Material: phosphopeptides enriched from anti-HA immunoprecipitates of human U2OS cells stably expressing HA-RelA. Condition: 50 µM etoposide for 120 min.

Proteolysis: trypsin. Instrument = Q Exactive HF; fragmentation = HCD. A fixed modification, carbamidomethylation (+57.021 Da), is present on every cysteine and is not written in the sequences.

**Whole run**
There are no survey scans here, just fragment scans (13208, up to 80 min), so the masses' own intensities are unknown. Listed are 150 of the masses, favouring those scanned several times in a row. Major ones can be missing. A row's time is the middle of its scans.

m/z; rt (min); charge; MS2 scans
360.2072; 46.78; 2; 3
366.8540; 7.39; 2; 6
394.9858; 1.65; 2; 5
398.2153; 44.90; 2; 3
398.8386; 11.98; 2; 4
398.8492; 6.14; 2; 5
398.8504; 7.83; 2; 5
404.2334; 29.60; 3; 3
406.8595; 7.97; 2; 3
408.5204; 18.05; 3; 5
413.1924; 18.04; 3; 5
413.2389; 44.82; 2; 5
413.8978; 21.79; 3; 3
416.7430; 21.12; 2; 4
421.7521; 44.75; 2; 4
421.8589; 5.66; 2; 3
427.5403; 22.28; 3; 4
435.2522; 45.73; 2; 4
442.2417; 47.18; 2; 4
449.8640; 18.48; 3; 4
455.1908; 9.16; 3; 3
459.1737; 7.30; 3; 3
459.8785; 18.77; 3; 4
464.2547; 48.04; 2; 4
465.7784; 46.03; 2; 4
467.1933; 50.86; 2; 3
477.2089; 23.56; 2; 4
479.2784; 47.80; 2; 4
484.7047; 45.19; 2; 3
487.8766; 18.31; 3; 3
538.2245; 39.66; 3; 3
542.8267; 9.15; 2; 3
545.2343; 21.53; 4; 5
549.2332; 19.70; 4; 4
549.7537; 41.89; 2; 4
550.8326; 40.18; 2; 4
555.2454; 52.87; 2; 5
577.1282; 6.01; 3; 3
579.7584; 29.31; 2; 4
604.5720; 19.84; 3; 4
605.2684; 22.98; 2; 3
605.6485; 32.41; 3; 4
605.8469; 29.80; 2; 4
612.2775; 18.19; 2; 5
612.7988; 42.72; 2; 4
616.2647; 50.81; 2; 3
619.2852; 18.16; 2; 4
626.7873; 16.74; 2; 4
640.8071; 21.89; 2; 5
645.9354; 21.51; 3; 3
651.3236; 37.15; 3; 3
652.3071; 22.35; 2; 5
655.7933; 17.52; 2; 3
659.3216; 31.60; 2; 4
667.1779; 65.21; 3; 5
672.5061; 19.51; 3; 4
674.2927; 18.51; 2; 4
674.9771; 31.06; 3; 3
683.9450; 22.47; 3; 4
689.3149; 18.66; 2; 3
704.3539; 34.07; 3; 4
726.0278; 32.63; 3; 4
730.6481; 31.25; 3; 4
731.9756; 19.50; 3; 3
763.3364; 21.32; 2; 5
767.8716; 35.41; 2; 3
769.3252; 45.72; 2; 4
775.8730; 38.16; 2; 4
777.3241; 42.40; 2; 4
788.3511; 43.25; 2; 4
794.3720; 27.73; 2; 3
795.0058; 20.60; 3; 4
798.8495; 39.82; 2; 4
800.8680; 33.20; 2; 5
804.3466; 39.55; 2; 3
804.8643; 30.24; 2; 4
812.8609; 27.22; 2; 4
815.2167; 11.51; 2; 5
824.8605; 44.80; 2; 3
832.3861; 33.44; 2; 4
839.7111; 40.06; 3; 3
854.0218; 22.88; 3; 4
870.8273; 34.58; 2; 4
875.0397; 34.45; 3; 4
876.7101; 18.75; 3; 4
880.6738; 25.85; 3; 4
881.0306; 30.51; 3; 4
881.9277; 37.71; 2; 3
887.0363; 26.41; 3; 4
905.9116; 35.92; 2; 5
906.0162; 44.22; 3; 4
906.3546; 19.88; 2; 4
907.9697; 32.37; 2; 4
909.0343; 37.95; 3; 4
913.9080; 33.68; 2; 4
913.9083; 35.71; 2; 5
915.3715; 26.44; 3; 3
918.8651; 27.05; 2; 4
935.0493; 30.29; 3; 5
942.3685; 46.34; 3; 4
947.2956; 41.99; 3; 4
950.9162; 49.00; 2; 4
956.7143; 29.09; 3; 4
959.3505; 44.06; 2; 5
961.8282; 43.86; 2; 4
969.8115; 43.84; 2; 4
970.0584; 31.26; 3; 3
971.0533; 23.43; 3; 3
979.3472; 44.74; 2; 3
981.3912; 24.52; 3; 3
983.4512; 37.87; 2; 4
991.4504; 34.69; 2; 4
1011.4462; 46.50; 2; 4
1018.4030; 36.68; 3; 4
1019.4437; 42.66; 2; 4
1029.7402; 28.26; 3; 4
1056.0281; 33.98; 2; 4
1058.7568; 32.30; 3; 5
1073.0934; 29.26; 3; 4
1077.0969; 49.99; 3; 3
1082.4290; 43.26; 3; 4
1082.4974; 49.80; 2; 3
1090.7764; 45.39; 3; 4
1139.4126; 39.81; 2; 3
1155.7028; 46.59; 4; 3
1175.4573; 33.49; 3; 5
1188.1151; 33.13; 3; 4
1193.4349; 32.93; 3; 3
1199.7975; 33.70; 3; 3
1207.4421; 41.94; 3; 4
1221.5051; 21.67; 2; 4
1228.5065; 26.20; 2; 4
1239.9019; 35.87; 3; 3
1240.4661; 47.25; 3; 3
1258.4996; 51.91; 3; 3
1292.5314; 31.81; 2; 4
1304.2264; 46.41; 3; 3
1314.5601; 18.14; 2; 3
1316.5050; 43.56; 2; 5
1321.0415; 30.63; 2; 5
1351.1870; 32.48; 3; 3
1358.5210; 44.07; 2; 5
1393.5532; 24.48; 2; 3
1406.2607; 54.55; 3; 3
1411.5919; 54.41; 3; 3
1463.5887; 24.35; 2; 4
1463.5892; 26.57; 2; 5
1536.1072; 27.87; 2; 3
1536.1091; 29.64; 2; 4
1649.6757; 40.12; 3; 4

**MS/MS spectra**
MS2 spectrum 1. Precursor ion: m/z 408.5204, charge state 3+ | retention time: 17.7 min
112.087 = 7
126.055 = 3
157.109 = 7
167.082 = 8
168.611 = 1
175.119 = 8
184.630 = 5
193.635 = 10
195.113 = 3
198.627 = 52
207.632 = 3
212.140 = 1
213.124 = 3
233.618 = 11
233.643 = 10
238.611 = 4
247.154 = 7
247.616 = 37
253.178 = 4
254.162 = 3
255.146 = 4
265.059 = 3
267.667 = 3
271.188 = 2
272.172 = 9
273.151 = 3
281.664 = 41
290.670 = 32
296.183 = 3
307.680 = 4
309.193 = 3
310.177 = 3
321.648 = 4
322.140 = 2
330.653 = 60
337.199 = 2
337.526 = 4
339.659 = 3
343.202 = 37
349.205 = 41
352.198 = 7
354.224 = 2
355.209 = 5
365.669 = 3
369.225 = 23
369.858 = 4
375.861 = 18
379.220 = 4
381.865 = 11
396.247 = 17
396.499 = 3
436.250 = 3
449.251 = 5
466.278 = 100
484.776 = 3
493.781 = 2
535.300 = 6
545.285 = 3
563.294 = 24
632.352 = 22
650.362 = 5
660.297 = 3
Matched peaks: 175.119 [y1 +R], 272.172 [y2 +P], 369.225 [y3 +P], 466.278 [y4 +P], 233.643 [y4 2+], 365.669 [y6 2+ +PS[+79.9663]], 157.109 [b2 2+ +RR], 247.616 [b3 2+ +T[+79.9663]], 254.162 [y2-H2O], 255.146 [y2-NH3], 352.198 [y3-NH3], 449.251 [y4-NH3], 535.300 [y5-H3PO4], 632.352 [y6-H3PO4], 296.183 [b2-NH3], 396.247 [b3-H3PO4], 198.627 [b3-H3PO4 2+], 238.611 [b3-H2O 2+], 247.154 [b4-H3PO4 2+], 660.297 [b5-H3PO4], 330.653 [b5-H3PO4 2+], 375.861 [prec-H3PO4 3+], 195.113 [PP internal], 265.059 [PS[+79.9663] internal], 112.087 [imm(R-NH3)]
Peptide: RRT[+79.9663]PS[+79.9663]PPPR
Est. probability: 0.99
From: Serine/arginine repetitive matrix protein 1 (SRRM1, Q8IYB3)

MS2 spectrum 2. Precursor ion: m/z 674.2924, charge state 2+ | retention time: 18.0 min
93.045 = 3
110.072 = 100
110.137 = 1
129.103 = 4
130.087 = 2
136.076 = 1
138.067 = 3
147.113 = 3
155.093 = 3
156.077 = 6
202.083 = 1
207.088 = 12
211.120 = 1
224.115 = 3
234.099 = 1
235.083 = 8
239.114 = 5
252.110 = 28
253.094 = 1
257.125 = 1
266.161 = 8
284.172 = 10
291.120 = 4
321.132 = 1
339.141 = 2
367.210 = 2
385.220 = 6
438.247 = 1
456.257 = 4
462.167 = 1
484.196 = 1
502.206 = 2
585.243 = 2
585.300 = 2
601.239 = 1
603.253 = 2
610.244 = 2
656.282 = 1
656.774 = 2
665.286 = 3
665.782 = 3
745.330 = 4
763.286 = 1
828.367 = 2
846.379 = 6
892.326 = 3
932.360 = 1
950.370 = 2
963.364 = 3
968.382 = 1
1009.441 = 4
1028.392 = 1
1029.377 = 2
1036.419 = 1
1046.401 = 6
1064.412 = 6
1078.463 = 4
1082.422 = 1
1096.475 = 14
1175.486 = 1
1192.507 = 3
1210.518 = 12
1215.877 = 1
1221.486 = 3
Matched peaks: 147.113 [y1 +K], 284.172 [y2 +H], 385.220 [y3 +T], 456.257 [y4 +A], 585.300 [y5 +E], 745.330 [y6 +C], 846.379 [y7 +T], 1009.441 [y8 +Y], 1096.475 [y9 +S], 1210.518 [y10 +N], 252.110 [b2 +HN], 339.141 [b3 +S], 502.206 [b4 +Y], 603.253 [b5 +T], 763.286 [b6 +C], 892.326 [b7 +E], 963.364 [b8 +A], 1064.412 [b9 +T], 601.239 [b10 2+ +H], 129.103 [y1-H2O], 130.087 [y1-NH3], 266.161 [y2-H2O], 367.210 [y3-H2O], 438.247 [y4-H2O], 828.367 [y7-H2O], 1078.463 [y9-H2O], 1192.507 [y10-H2O], 234.099 [b2-H2O], 235.083 [b2-NH3], 321.132 [b3-H2O], 484.196 [b4-H2O], 585.243 [b5-H2O], 1046.401 [b9-H2O], 224.115 [a2], 1036.419 [a9], 665.286 [prec-H2O 2+], 665.782 [prec-NH3 2+], 202.083 [NS internal], 211.120 [TH-CO internal], 239.114 [TH internal], 462.167 [TCEA internal], 110.072 [imm(H)], 136.076 [imm(Y)]
Peptide: HNSYTCEATHK
Est. probability: 0.99

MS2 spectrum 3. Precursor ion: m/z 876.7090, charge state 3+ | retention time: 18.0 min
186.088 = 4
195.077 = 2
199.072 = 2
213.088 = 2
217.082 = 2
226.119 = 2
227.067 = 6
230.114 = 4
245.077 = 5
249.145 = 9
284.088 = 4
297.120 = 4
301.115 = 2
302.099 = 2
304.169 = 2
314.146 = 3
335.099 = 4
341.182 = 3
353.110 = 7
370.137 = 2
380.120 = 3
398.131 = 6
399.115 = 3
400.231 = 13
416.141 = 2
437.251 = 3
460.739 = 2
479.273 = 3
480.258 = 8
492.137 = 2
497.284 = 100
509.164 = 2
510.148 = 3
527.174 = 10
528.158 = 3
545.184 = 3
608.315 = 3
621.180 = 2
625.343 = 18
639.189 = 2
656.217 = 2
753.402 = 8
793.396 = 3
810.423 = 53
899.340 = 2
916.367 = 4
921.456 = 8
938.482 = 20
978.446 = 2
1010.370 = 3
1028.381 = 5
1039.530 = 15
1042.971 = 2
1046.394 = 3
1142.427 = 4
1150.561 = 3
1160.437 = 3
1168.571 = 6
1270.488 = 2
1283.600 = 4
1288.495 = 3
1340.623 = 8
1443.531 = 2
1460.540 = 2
Matched peaks: 400.231 [y3 +PQR], 497.284 [y4 +P], 249.145 [y4 2+], 625.343 [y5 +Q], 753.402 [y6 +Q], 810.423 [y7 +G], 938.482 [y8 +Q], 1039.530 [y9 +T], 1168.571 [y10 +E], 1283.600 [y11 +D], 1340.623 [y12 +G], 245.077 [b2 +ED], 302.099 [b3 +G], 416.141 [b4 +N], 545.184 [b5 +E], 1046.394 [b9], 1160.437 [b10 +N], 1288.495 [b11 +Q], 1460.540 [b13 +GD], 479.273 [y4-H2O], 480.258 [y4-NH3], 608.315 [y5-NH3], 793.396 [y7-NH3], 921.456 [y8-NH3], 1150.561 [y10-H2O], 227.067 [b2-H2O], 284.088 [b3-H2O], 398.131 [b4-H2O], 399.115 [b4-NH3], 527.174 [b5-H2O], 528.158 [b5-NH3], 656.217 [b6-H2O], 899.340 [b8-H2O], 1028.381 [b9-H2O], 1142.427 [b10-H2O], 1270.488 [b11-H2O], 217.082 [a2], 186.088 [QG internal], 226.119 [QP internal], 230.114 [TQ internal], 301.115 [GNE internal], 314.146 [QGQ internal]
Peptide: EDGNEEDKENQGDETQGQQPPQR
Est. probability: 0.99
From: Y-box-binding protein 1 (YBX1, P67809)

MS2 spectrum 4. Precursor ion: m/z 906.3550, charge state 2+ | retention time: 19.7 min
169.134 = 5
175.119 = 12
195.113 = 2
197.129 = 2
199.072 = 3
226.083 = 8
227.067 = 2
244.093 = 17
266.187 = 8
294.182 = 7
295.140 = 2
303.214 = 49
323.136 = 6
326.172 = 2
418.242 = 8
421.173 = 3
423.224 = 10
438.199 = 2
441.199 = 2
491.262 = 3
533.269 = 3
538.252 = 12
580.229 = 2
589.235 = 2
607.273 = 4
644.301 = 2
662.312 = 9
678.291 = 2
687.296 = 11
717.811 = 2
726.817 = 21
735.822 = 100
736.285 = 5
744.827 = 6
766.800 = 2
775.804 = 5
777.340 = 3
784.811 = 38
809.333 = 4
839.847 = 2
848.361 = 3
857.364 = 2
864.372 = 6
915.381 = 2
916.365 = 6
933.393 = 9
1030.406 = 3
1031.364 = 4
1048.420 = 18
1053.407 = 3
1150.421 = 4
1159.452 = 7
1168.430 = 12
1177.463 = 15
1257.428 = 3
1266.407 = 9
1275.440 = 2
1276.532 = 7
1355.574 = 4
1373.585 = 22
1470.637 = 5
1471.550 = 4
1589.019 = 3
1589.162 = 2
Matched peaks: 175.119 [y1 +R], 303.214 [y2 +K], 418.242 [y3 +D], 533.269 [y4 +D], 662.312 [y5 +E], 777.340 [y6 +D], 864.372 [y7 +S], 1031.364 [y8 +S[+79.9663]], 1275.440 [y10 +ED], 1471.550 [y12 +PV], 736.285 [y12 2+], 784.811 [y13 2+ +P], 244.093 [b2 +EN], 438.199 [b4 +PP], 644.301 [y5-H2O], 933.393 [y8-H3PO4], 1048.420 [y9-H3PO4], 1177.463 [y10-H3PO4], 1257.428 [y10-H2O], 589.235 [y10-H3PO4 2+], 1276.532 [y11-H3PO4], 1373.585 [y12-H3PO4], 687.296 [y12-H3PO4 2+], 1470.637 [y13-H3PO4], 735.822 [y13-H3PO4 2+], 775.804 [y13-H2O 2+], 226.083 [b2-H2O], 227.067 [b2-NH3], 323.136 [b3-H2O], 421.173 [b4-NH3], 857.364 [prec-H3PO4 2+], 169.134 [PV-CO internal], 195.113 [PP internal], 197.129 [PV internal], 294.182 [PPV internal], 326.172 [PVE internal], 423.224 [PPVE internal], 441.199 [PVED internal], 538.252 [PPVED internal]
Peptide: ENPPVEDS[+79.9663]SDEDDKR
Est. probability: 0.98
From: Dolichyl-diphosphooligosaccharide--protein glycosyltransferase subunit STT3B (STT3B, Q8TCJ2)

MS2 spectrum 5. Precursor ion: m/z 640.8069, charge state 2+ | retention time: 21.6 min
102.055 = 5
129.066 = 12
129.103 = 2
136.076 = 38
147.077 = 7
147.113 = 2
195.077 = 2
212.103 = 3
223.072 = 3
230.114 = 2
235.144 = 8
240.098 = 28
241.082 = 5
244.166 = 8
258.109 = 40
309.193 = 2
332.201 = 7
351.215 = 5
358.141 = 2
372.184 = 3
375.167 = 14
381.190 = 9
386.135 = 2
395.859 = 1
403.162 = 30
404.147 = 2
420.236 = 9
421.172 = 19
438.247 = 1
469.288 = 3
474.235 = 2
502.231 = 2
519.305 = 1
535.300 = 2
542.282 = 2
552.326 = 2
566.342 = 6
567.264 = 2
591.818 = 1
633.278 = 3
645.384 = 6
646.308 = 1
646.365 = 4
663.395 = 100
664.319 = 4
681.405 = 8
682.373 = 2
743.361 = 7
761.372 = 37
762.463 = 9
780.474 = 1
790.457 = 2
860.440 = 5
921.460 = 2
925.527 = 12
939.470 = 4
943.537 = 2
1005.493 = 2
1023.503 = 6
Matched peaks: 147.113 [y1 +K], 244.166 [y2 +P], 567.264 [y4 +RS[+79.9663]], 664.319 [y5 +P], 761.372 [y6 +P], 381.190 [y6 2+], 860.440 [y7 +V], 1023.503 [y8 +Y], 258.109 [b2 +EQ], 421.172 [b3 +Y], 129.103 [y1-H2O], 469.288 [y4-H3PO4], 566.342 [y5-H3PO4], 646.308 [y5-H2O], 663.395 [y6-H3PO4], 743.361 [y6-H2O], 332.201 [y6-H3PO4 2+], 372.184 [y6-H2O 2+], 762.463 [y7-H3PO4], 925.527 [y8-H3PO4], 1005.493 [y8-H2O], 240.098 [b2-H2O], 241.082 [b2-NH3], 403.162 [b3-H2O], 404.147 [b3-NH3], 502.231 [b4-H2O], 939.470 [b8-H3PO4], 102.055 [a1], 230.114 [a2], 591.818 [prec-H3PO4 2+], 351.215 [PPR internal], 136.076 [imm(Y)]
Peptide: EQYVPPRS[+79.9663]PK
Est. probability: 0.99
From: La-related protein 4 (LARP4, Q71RC2)

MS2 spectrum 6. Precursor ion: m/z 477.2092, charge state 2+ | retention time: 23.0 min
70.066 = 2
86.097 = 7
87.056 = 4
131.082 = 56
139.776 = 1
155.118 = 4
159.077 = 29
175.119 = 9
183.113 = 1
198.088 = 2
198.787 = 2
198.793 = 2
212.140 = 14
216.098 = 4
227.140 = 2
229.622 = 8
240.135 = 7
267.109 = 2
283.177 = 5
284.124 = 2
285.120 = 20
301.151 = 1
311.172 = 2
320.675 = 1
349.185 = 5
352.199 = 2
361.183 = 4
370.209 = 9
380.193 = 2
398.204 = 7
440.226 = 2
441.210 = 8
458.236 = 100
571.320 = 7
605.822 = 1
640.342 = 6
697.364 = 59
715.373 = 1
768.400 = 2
Matched peaks: 175.119 [y1 +R], 361.183 [y3 +GE], 458.236 [y4 +P], 229.622 [y4 2+], 571.320 [y5 +I], 159.077 [b2 +SA], 216.098 [b3 +G], 440.226 [y4-H2O], 441.210 [y4-NH3], 640.342 [y6-H3PO4], 320.675 [y6-H3PO4 2+], 697.364 [y7-H3PO4], 349.185 [y7-H3PO4 2+], 768.400 [y8-H3PO4], 198.088 [b3-H2O], 285.120 [b4-H3PO4], 398.204 [b5-H3PO4], 131.082 [a2], 284.124 [PGE internal], 70.066 [imm(P)], 86.097 [imm(L/I)]
Peptide: SAGS[+79.9663]IPGER
Est. probability: 0.99
From: Transcription factor p65 (RELA, Q04206)

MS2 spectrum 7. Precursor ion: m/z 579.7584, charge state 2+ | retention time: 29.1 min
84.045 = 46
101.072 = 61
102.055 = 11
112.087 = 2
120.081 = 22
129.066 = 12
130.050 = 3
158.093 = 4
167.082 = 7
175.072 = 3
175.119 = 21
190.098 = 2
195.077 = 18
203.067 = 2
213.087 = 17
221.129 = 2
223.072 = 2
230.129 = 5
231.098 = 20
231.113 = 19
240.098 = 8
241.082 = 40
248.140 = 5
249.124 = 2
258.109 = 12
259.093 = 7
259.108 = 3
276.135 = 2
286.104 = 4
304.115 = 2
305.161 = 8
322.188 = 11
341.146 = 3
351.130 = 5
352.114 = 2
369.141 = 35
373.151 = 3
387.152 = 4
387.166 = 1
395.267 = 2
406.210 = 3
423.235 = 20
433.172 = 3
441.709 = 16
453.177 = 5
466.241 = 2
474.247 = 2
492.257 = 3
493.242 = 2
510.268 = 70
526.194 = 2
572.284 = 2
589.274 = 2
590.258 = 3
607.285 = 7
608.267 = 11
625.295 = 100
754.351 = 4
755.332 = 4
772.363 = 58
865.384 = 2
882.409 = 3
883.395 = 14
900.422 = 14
Matched peaks: 175.119 [y1 +R], 322.188 [y2 +F], 423.235 [y3 +T], 510.268 [y4 +S], 625.295 [y5 +N[+0.9840]], 772.363 [y6 +F], 900.422 [y7 +Q], 259.093 [b2 +EE], 387.152 [b3 +Q], 158.093 [y1-NH3], 305.161 [y2-NH3], 406.210 [y3-NH3], 492.257 [y4-H2O], 493.242 [y4-NH3], 607.285 [y5-H2O], 608.267 [y5-NH3], 754.351 [y6-H2O], 755.332 [y6-NH3], 882.409 [y7-H2O], 883.395 [y7-NH3], 441.709 [y7-H2O 2+], 241.082 [b2-H2O], 369.141 [b3-H2O], 102.055 [a1], 231.098 [a2], 175.072 [N[+0.9840]S-CO internal], 203.067 [N[+0.9840]S internal], 221.129 [TF-CO internal], 231.113 [TF-H2O internal], 240.098 [EQ-H2O internal], 248.140 [QF-CO internal], 249.124 [TF internal], 258.109 [EQ internal], 276.135 [QF internal], 286.104 [N[+0.9840]ST-H2O internal], 304.115 [N[+0.9840]ST internal], 84.045 [imm(E-H2O)], 101.072 [imm(Q)], 112.087 [imm(R-NH3)], 120.081 [imm(F)]
Peptide: EEQFN[+0.9840]STFR
Est. probability: 0.99

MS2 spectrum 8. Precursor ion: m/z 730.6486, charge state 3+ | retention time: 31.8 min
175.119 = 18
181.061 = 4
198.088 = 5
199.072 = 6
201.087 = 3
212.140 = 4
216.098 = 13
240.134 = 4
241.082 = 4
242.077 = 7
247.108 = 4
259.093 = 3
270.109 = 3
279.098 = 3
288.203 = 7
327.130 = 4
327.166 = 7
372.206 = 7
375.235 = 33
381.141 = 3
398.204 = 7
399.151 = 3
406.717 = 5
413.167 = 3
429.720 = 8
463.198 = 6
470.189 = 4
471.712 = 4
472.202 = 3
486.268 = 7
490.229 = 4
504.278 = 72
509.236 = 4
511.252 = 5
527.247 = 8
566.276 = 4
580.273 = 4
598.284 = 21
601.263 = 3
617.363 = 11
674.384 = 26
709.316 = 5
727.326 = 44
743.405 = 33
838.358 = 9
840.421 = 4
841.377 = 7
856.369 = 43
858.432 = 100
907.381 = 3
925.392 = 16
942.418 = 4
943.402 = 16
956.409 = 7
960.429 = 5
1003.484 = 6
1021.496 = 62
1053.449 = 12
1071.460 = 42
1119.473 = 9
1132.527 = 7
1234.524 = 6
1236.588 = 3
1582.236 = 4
Matched peaks: 175.119 [y1 +R], 288.203 [y2 +L], 375.235 [y3 +S], 504.278 [y4 +E], 617.363 [y5 +I], 674.384 [y6 +G], 841.377 [y7 +S[+79.9663]], 956.409 [y8 +D], 1119.473 [y9 +Y], 398.204 [b4], 527.247 [b5 +E], 598.284 [b6 +A], 727.326 [b7 +E], 856.369 [b8 +E], 943.402 [b9 +S], 472.202 [b9 2+], 1071.460 [b10 +Q], 1234.524 [b11 +Y], 486.268 [y4-H2O], 743.405 [y7-H3PO4], 372.206 [y7-H3PO4 2+], 858.432 [y8-H3PO4], 429.720 [y8-H3PO4 2+], 1021.496 [y9-H3PO4], 511.252 [y9-H3PO4 2+], 1236.588 [y11-H3PO4], 509.236 [b5-H2O], 580.273 [b6-H2O], 709.316 [b7-H2O], 838.358 [b8-H2O], 925.392 [b9-H2O], 463.198 [b9-H2O 2+], 1053.449 [b10-H2O], 198.088 [SQ-H2O internal], 201.087 [EA internal], 216.098 [SQ internal], 241.082 [EE-H2O internal], 259.093 [EE internal], 270.109 [GPD internal], 279.098 [YD internal], 399.151 [GPDE internal], 413.167 [PDEA internal]
Peptide: KGPDEAEESQYDS[+79.9663]GIESLR
Est. probability: 0.99
From: NF-kappa-B inhibitor epsilon (NFKBIE, O00221)

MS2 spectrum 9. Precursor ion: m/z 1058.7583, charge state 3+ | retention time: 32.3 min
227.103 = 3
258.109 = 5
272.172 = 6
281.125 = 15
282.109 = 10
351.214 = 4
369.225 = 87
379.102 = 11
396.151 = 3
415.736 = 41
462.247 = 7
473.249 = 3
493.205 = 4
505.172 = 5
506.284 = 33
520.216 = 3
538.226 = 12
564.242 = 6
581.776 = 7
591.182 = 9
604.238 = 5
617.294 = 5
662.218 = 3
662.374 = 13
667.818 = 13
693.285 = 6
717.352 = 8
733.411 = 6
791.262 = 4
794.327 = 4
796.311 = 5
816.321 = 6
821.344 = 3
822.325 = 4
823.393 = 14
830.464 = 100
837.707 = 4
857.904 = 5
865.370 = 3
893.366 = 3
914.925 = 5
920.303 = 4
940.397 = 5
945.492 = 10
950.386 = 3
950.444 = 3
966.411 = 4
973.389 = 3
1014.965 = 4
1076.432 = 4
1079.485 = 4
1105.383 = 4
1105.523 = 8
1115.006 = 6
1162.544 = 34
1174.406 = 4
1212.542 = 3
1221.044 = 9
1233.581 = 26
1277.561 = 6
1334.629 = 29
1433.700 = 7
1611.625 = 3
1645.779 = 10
Matched peaks: 272.172 [y2 +PR], 369.225 [y3 +P], 506.284 [y4 +H], 662.374 [y6 +GV], 733.411 [y7 +A], 830.464 [y8 +P], 415.736 [y8 2+], 945.492 [y9 +D], 473.249 [y9 2+], 1105.523 [y10 +C], 1162.544 [y11 +G], 581.776 [y11 2+], 1233.581 [y12 +A], 617.294 [y12 2+], 1334.629 [y13 +T], 667.818 [y13 2+], 1433.700 [y14 +V], 717.352 [y14 2+], 1645.779 [y16 +PD], 823.393 [y16 2+], 258.109 [b3 +AGE], 351.214 [y3-H2O], 857.904 [y17-H3PO4 2+], 914.925 [y18-H3PO4 2+], 950.444 [y19-H3PO4 2+], 1014.965 [y20-H3PO4 2+], 1079.485 [y21-H3PO4 2+], 1115.006 [y22-H3PO4 2+], 1221.044 [y24-H3PO4 2+], 538.226 [b6-H3PO4], 821.344 [b9-H3PO4], 950.386 [b10-H3PO4], 227.103 [EP internal], 379.102 [PNS[+79.9663] internal], 462.247 [PAGVH internal], 591.182 [PNS[+79.9663]PD internal], 662.218 [PNS[+79.9663]PDA internal]
Peptide: AGEPNS[+79.9663]PDAEEANS[+79.9663]PDVTAGCDPAGVHPPR
Est. probability: 0.99
From: RNA cytosine C(5)-methyltransferase NSUN2 (NSUN2, Q08J23)

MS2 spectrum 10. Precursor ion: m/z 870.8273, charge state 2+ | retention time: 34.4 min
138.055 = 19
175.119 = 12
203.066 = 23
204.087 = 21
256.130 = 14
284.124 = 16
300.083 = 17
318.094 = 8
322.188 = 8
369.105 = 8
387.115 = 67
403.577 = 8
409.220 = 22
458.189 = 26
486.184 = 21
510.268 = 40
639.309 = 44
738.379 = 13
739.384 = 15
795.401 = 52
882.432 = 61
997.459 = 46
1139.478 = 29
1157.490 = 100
Matched peaks: 175.119 [y1 +R], 322.188 [y2 +F], 409.220 [y3 +S], 510.268 [y4 +T], 639.309 [y5 +E], 738.379 [y6 +V], 795.401 [y7 +G], 882.432 [y8 +S], 997.459 [y9 +D], 1157.490 [y10 +C], 203.066 [b2 +DS], 318.094 [b3 +D], 1139.478 [y10-H2O], 300.083 [b3-H2O], 387.115 [b4-H3PO4], 486.184 [b5-H3PO4]
Peptide: DSDS[+79.9663]VCDSGVETSFR
Est. probability: 0.99
From: Nuclear factor NF-kappa-B p105 subunit (NFKB1, P19838)

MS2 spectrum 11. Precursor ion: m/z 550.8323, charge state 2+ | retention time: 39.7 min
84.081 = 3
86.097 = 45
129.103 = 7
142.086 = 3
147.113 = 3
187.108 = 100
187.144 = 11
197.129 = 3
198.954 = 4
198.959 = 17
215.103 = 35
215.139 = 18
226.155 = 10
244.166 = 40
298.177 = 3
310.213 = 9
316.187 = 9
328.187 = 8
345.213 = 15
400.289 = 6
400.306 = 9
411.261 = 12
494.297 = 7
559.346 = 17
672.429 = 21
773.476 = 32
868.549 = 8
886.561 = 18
Matched peaks: 147.113 [y1 +K], 244.166 [y2 +P], 345.213 [y3 +T], 559.346 [y5 +TL], 672.429 [y6 +I], 773.476 [y7 +T], 886.561 [y8 +L], 215.103 [b2 +DV], 328.187 [b3 +L], 129.103 [y1-H2O], 226.155 [y2-H2O], 868.549 [y8-H2O], 187.108 [a2], 187.144 [LT-CO internal], 197.129 [LT-H2O internal], 215.139 [LT internal], 298.177 [TIT-H2O internal], 316.187 [TIT internal], 84.081 [imm(K-NH3)], 86.097 [imm(L/I)]
Peptide: DVLTITLTPK
Est. probability: 0.99

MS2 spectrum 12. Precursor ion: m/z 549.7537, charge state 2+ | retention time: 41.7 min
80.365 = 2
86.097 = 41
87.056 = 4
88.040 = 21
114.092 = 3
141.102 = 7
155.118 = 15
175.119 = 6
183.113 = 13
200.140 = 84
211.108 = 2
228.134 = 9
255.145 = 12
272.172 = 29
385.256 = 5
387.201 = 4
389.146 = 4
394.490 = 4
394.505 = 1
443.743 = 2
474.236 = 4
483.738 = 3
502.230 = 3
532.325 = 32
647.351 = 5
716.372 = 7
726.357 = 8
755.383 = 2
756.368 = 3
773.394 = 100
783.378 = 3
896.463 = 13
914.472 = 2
Matched peaks: 175.119 [y1 +R], 272.172 [y2 +P], 385.256 [y3 +I], 532.325 [y4 +F], 647.351 [y5 +D], 228.134 [b2 +NI], 255.145 [y2-NH3], 716.372 [y6-H3PO4], 773.394 [y7-H3PO4], 387.201 [y7-H3PO4 2+], 443.743 [y8-H3PO4 2+], 211.108 [b2-NH3], 87.056 [a1], 200.140 [a2], 86.097 [imm(L/I)], 88.040 [imm(D)]
Peptide: NIGS[+79.9663]DFIPR
Est. probability: 0.99
From: Mitogen-activated protein kinase kinase kinase 8 (MAP3K8, P41279)

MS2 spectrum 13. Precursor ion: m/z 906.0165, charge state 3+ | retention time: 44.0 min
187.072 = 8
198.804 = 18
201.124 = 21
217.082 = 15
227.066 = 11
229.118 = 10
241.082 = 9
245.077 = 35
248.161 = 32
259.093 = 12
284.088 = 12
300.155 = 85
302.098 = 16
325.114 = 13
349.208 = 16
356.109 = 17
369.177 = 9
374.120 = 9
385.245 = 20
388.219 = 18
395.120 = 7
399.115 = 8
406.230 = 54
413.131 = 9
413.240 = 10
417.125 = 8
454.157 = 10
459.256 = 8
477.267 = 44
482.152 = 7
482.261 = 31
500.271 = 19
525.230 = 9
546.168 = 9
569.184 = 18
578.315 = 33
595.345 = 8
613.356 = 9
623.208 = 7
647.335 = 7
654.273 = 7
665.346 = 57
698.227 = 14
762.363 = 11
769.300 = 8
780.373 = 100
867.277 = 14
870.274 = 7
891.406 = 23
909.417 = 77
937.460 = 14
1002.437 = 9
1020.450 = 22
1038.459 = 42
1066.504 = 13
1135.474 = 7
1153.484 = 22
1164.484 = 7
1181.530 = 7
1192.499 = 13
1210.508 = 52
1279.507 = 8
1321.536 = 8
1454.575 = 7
Matched peaks: 248.161 [y2 +TK], 349.208 [y3 +T], 406.230 [y4 +G], 477.267 [y5 +A], 578.315 [y6 +T], 665.346 [y7 +S], 780.373 [y8 +D], 909.417 [y9 +E], 1038.459 [y10 +E], 1153.484 [y11 +D], 1210.508 [y12 +G], 1454.575 [y14 +DE], 300.155 [b3 +ALD], 413.240 [b4 +I], 500.271 [b5 +S], 613.356 [b6 +L], 388.219 [y4-H2O], 459.256 [y5-H2O], 647.335 [y7-H2O], 762.363 [y8-H2O], 891.406 [y9-H2O], 1020.450 [y10-H2O], 1135.474 [y11-H2O], 1192.499 [y12-H2O], 1321.536 [y13-H2O], 482.261 [b5-H2O], 595.345 [b6-H2O], 1164.484 [b11-H3PO4], 1279.507 [b12-H3PO4], 385.245 [a4], 187.072 [GE internal], 201.124 [IS internal], 217.082 [ED-CO internal], 227.066 [ED-H2O internal], 229.118 [LD internal], 241.082 [EE-H2O internal], 245.077 [ED internal], 259.093 [EE internal], 284.088 [DEG-H2O internal], 302.098 [DEG internal], 356.109 [EED-H2O internal], 374.120 [EED internal], 417.125 [DEGD internal]
Peptide: ALDISLS[+79.9663]S[+79.9663]GEEDEGDEEDSTAGTTK
Est. probability: 0.98
From: pre-rRNA 2'-O-ribose RNA methyltransferase FTSJ3 (FTSJ3, Q8IY81)

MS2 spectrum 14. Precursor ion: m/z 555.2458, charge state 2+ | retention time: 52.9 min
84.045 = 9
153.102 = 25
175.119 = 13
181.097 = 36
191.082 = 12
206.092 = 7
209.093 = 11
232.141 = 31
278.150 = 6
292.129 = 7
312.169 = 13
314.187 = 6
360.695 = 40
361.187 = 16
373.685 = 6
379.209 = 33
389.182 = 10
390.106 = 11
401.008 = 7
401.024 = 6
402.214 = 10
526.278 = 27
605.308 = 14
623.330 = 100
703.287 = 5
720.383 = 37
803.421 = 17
Matched peaks: 175.119 [y1 +R], 232.141 [y2 +G], 379.209 [y3 +F], 526.278 [y4 +F], 623.330 [y5 +P], 312.169 [y5 2+], 720.383 [y6 +P], 360.695 [y6 2+], 209.093 [b2 +[-17.0265]-QP], 390.106 [b3 +T[+79.9663]], 803.421 [y7-H3PO4], 402.214 [y7-H3PO4 2+], 191.082 [b2-H2O], 292.129 [b3-H3PO4], 389.182 [b4-H3PO4], 84.045 [a1], 181.097 [a2]
Peptide: [-17.0265]-QPT[+79.9663]PPFFGR
Est. probability: 0.99
From: RNA-binding protein 14 (RBM14, Q96PK6)

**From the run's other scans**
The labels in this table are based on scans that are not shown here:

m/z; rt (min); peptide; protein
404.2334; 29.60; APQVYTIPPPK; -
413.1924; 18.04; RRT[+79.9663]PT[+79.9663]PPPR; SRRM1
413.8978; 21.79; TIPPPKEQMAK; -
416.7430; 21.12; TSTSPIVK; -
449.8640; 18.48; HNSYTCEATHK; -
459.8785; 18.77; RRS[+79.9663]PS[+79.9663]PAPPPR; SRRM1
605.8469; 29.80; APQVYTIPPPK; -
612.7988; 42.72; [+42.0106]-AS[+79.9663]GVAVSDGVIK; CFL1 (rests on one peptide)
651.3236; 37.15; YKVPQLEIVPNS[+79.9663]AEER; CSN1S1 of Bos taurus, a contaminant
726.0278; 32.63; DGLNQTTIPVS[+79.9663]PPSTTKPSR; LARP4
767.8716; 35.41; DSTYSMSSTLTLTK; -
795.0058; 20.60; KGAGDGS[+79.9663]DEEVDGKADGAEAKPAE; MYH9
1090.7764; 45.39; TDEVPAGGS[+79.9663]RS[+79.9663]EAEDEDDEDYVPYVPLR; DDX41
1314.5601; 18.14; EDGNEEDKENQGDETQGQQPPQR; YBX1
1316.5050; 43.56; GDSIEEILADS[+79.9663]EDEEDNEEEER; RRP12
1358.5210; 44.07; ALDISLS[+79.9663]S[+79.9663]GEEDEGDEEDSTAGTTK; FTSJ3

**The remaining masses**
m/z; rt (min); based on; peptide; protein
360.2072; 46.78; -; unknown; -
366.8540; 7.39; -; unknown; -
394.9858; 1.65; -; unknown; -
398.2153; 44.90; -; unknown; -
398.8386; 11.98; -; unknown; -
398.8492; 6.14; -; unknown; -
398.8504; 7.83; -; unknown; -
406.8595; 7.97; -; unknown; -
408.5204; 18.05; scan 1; RRT[+79.9663]PS[+79.9663]PPPR; SRRM1
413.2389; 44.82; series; likely an ethoxylated polymer, in a series with steps of C2H4O; -
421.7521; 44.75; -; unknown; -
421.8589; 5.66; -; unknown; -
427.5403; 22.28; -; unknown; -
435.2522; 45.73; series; likely an ethoxylated polymer, in a series with steps of C2H4O; -
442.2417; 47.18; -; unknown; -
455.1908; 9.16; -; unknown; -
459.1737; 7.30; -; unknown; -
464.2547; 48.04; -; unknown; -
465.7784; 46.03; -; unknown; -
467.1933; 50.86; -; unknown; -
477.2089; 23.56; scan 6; SAGS[+79.9663]IPGER; RELA
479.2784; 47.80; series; likely an ethoxylated polymer, in a series with steps of C2H4O; -
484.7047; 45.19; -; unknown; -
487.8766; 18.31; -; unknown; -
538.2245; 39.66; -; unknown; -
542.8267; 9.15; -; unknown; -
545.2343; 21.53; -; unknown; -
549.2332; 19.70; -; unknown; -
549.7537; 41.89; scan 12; NIGS[+79.9663]DFIPR; MAP3K8
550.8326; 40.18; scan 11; DVLTITLTPK; -
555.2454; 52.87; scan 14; [-17.0265]-QPT[+79.9663]PPFFGR; RBM14
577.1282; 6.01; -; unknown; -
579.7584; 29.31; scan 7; EEQFN[+0.9840]STFR; -
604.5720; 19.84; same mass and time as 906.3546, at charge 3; ENPPVEDS[+79.9663]SDEDDKR; STT3B
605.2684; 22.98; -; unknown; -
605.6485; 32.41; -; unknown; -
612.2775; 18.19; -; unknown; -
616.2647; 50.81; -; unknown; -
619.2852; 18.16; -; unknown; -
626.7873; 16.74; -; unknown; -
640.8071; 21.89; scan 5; EQYVPPRS[+79.9663]PK; LARP4
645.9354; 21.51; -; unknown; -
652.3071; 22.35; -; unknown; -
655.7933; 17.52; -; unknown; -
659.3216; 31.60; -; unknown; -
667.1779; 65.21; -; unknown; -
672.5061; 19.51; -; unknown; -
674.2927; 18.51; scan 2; HNSYTCEATHK; -
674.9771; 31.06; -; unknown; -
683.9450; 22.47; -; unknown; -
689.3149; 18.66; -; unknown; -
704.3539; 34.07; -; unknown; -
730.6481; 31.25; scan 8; KGPDEAEESQYDS[+79.9663]GIESLR; NFKBIE
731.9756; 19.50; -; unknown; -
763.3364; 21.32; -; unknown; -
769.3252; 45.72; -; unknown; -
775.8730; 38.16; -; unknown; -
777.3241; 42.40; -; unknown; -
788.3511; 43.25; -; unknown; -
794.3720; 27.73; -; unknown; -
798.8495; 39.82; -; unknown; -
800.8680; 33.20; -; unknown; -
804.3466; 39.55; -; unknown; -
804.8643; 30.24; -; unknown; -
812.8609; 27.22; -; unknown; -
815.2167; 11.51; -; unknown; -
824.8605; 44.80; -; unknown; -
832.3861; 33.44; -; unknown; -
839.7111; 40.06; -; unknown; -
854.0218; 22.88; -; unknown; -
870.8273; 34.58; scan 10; DSDS[+79.9663]VCDSGVETSFR; NFKB1
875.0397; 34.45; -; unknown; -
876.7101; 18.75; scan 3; EDGNEEDKENQGDETQGQQPPQR; YBX1
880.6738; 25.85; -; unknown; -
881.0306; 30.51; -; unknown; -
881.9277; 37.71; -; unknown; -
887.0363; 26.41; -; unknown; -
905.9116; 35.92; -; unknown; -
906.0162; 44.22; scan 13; ALDISLS[+79.9663]S[+79.9663]GEEDEGDEEDSTAGTTK; FTSJ3
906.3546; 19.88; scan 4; ENPPVEDS[+79.9663]SDEDDKR; STT3B
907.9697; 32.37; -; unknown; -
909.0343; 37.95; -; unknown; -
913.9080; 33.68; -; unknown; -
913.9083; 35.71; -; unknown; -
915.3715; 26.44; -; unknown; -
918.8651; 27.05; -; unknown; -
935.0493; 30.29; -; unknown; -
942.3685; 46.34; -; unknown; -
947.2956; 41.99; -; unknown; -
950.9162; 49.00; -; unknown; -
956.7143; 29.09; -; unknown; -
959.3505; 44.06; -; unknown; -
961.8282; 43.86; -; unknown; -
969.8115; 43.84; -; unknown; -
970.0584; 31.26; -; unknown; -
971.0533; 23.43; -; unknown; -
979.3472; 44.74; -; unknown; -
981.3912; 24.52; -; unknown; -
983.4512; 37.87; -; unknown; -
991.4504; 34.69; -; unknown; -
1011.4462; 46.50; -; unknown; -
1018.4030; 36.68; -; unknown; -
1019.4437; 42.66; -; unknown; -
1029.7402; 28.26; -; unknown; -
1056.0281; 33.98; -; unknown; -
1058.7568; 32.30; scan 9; AGEPNS[+79.9663]PDAEEANS[+79.9663]PDVTAGCDPAGVHPPR; NSUN2
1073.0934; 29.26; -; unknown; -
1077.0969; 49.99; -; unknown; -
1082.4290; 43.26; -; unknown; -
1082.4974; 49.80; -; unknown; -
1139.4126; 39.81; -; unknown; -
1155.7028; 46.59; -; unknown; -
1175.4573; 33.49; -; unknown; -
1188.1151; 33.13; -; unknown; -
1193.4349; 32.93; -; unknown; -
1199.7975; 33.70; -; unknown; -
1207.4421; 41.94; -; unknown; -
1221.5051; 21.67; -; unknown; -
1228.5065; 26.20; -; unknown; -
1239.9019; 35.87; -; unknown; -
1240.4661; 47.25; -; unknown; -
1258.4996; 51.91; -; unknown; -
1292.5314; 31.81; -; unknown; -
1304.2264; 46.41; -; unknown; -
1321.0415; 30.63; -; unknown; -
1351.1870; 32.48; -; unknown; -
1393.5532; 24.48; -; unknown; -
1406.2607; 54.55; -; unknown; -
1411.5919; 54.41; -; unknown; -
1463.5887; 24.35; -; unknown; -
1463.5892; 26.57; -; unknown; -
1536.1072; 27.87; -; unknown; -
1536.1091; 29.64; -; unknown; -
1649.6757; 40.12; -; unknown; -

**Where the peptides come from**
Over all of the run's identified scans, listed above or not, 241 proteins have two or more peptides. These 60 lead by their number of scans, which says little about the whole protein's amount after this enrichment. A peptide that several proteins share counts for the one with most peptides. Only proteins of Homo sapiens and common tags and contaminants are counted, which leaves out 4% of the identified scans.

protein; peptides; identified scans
Serine/arginine repetitive matrix protein 1 (SRRM1, Q8IYB3); 25; 67
Transcription factor p65 (RELA, Q04206); 18; 46
Nuclear factor NF-kappa-B p100 subunit (NFKB2, Q00653); 23; 43
Treacle protein (TCOF1, Q13428); 23; 40
Nuclear factor NF-kappa-B p105 subunit (NFKB1, P19838); 8; 24
Y-box-binding protein 1 (YBX1, P67809); 8; 24
pre-rRNA 2'-O-ribose RNA methyltransferase FTSJ3 (FTSJ3, Q8IY81); 7; 24
RNA cytosine C(5)-methyltransferase NSUN2 (NSUN2, Q08J23); 7; 22
Breast cancer anti-estrogen resistance protein 3 (BCAR3, O75815); 8; 21
NF-kappa-B inhibitor epsilon (NFKBIE, O00221); 6; 20
La-related protein 4 (LARP4, Q71RC2); 4; 18
NF-kappa-B inhibitor beta (NFKBIB, Q15653); 10; 17
Vimentin (VIM, P08670); 13; 16
ATP-binding cassette sub-family F member 1 (ABCF1, Q8NE71); 7; 16
Probable ATP-dependent RNA helicase DDX41 (DDX41, Q9UJV9); 6; 16
RRP12-like protein (RRP12, Q5JTH9); 3; 16
Dolichyl-diphosphooligosaccharide--protein glycosyltransferase subunit STT3B (STT3B, Q8TCJ2); 5; 15
Unconventional myosin-IXb (MYO9B, Q13459); 9; 13
Histone H1.4 (H1-4, P10412); 6; 13
Ras GTPase-activating protein nGAP (RASAL2, Q9UJF2); 10; 12
Plectin (PLEC, Q15149); 7; 12
BRCA1-A complex subunit RAP80 (UIMC1, Q96RL1); 7; 12
Probable ATP-dependent RNA helicase DDX47 (DDX47, Q9H0S4); 2; 12
Rho GTPase-activating protein 23 (ARHGAP23, Q9P227); 9; 11
Small ribosomal subunit protein eS1 (RPS3A, P61247); 9; 11
Breast cancer anti-estrogen resistance protein 1 (BCAR1, P56945); 6; 11
Melanoma-associated antigen D2 (MAGED2, Q9UNF1); 6; 11
Oxysterol-binding protein-related protein 3 (OSBPL3, Q9H4L5); 5; 11
Myosin-9 (MYH9, P35579); 3; 11
PHD and RING finger domain-containing protein 1 (PHRF1, Q9P1Y6); 9; 10
NHS-like protein 3 (NHSL3, Q9P206); 6; 10
Alpha-S1-casein (CSN1S1, P02662, Bos taurus), a common contaminant; 3; 10
NF-kappa-B inhibitor alpha (NFKBIA, P25963); 2; 10
Histone H1.1 (H1-1, Q02539); 2; 10
MAP7 domain-containing protein 1 (MAP7D1, Q3KQU3); 9; 9
Zinc finger protein 281 (ZNF281, Q9Y2X9); 6; 9
Protein SON (SON, P18583); 6; 9
Coiled-coil domain-containing protein 86 (CCDC86, Q9H6F5); 5; 9
Actin, cytoplasmic 1 (ACTB, P60709); 8; 8
Small ribosomal subunit protein uS13 (RPS18, P62269); 7; 8
Neuroblast differentiation-associated protein AHNAK (AHNAK, Q09666); 7; 8
EZH inhibitory protein (EZHIP, Q86X51); 6; 8
Small ribosomal subunit protein uS17 (RPS11, P62280); 6; 8
RNA-binding protein 39 (RBM39, Q14498); 4; 8
Heat shock protein HSP 90-beta (HSP90AB1, P08238); 4; 8
Small ribosomal subunit protein uS3 (RPS3, P23396); 4; 8
Plakophilin-2 (PKP2, Q99959); 3; 8
Serine/arginine repetitive matrix protein 2 (SRRM2, Q9UQ35); 7; 7
StAR-related lipid transfer protein 13 (STARD13, Q9Y3M8); 6; 7
Disabled homolog 2-interacting protein (DAB2IP, Q5VWQ8); 5; 7
U3 small nucleolar RNA-associated protein 14 homolog A (UTP14A, Q9BVJ6); 5; 7
Ubiquitin carboxyl-terminal hydrolase 42 (USP42, Q9H9J4); 5; 7
Small ribosomal subunit protein uS11 (RPS14, P62263); 5; 7
Nuclear mitotic apparatus protein 1 (NUMA1, Q14980); 5; 7
Keratin, type II cytoskeletal 1 (KRT1, P04264), a common contaminant; 5; 7
E3 ubiquitin-protein ligase RBBP6 (RBBP6, Q7Z6E9); 5; 7
MKI67 FHA domain-interacting nucleolar phosphoprotein (NIFK, Q9BYG3); 4; 7
Inner centromere protein (INCENP, Q9NQS7); 4; 7
Kinesin-like protein KIF18B (KIF18B, Q86Y91); 3; 7
RNA-binding protein 14 (RBM14, Q96PK6); 3; 7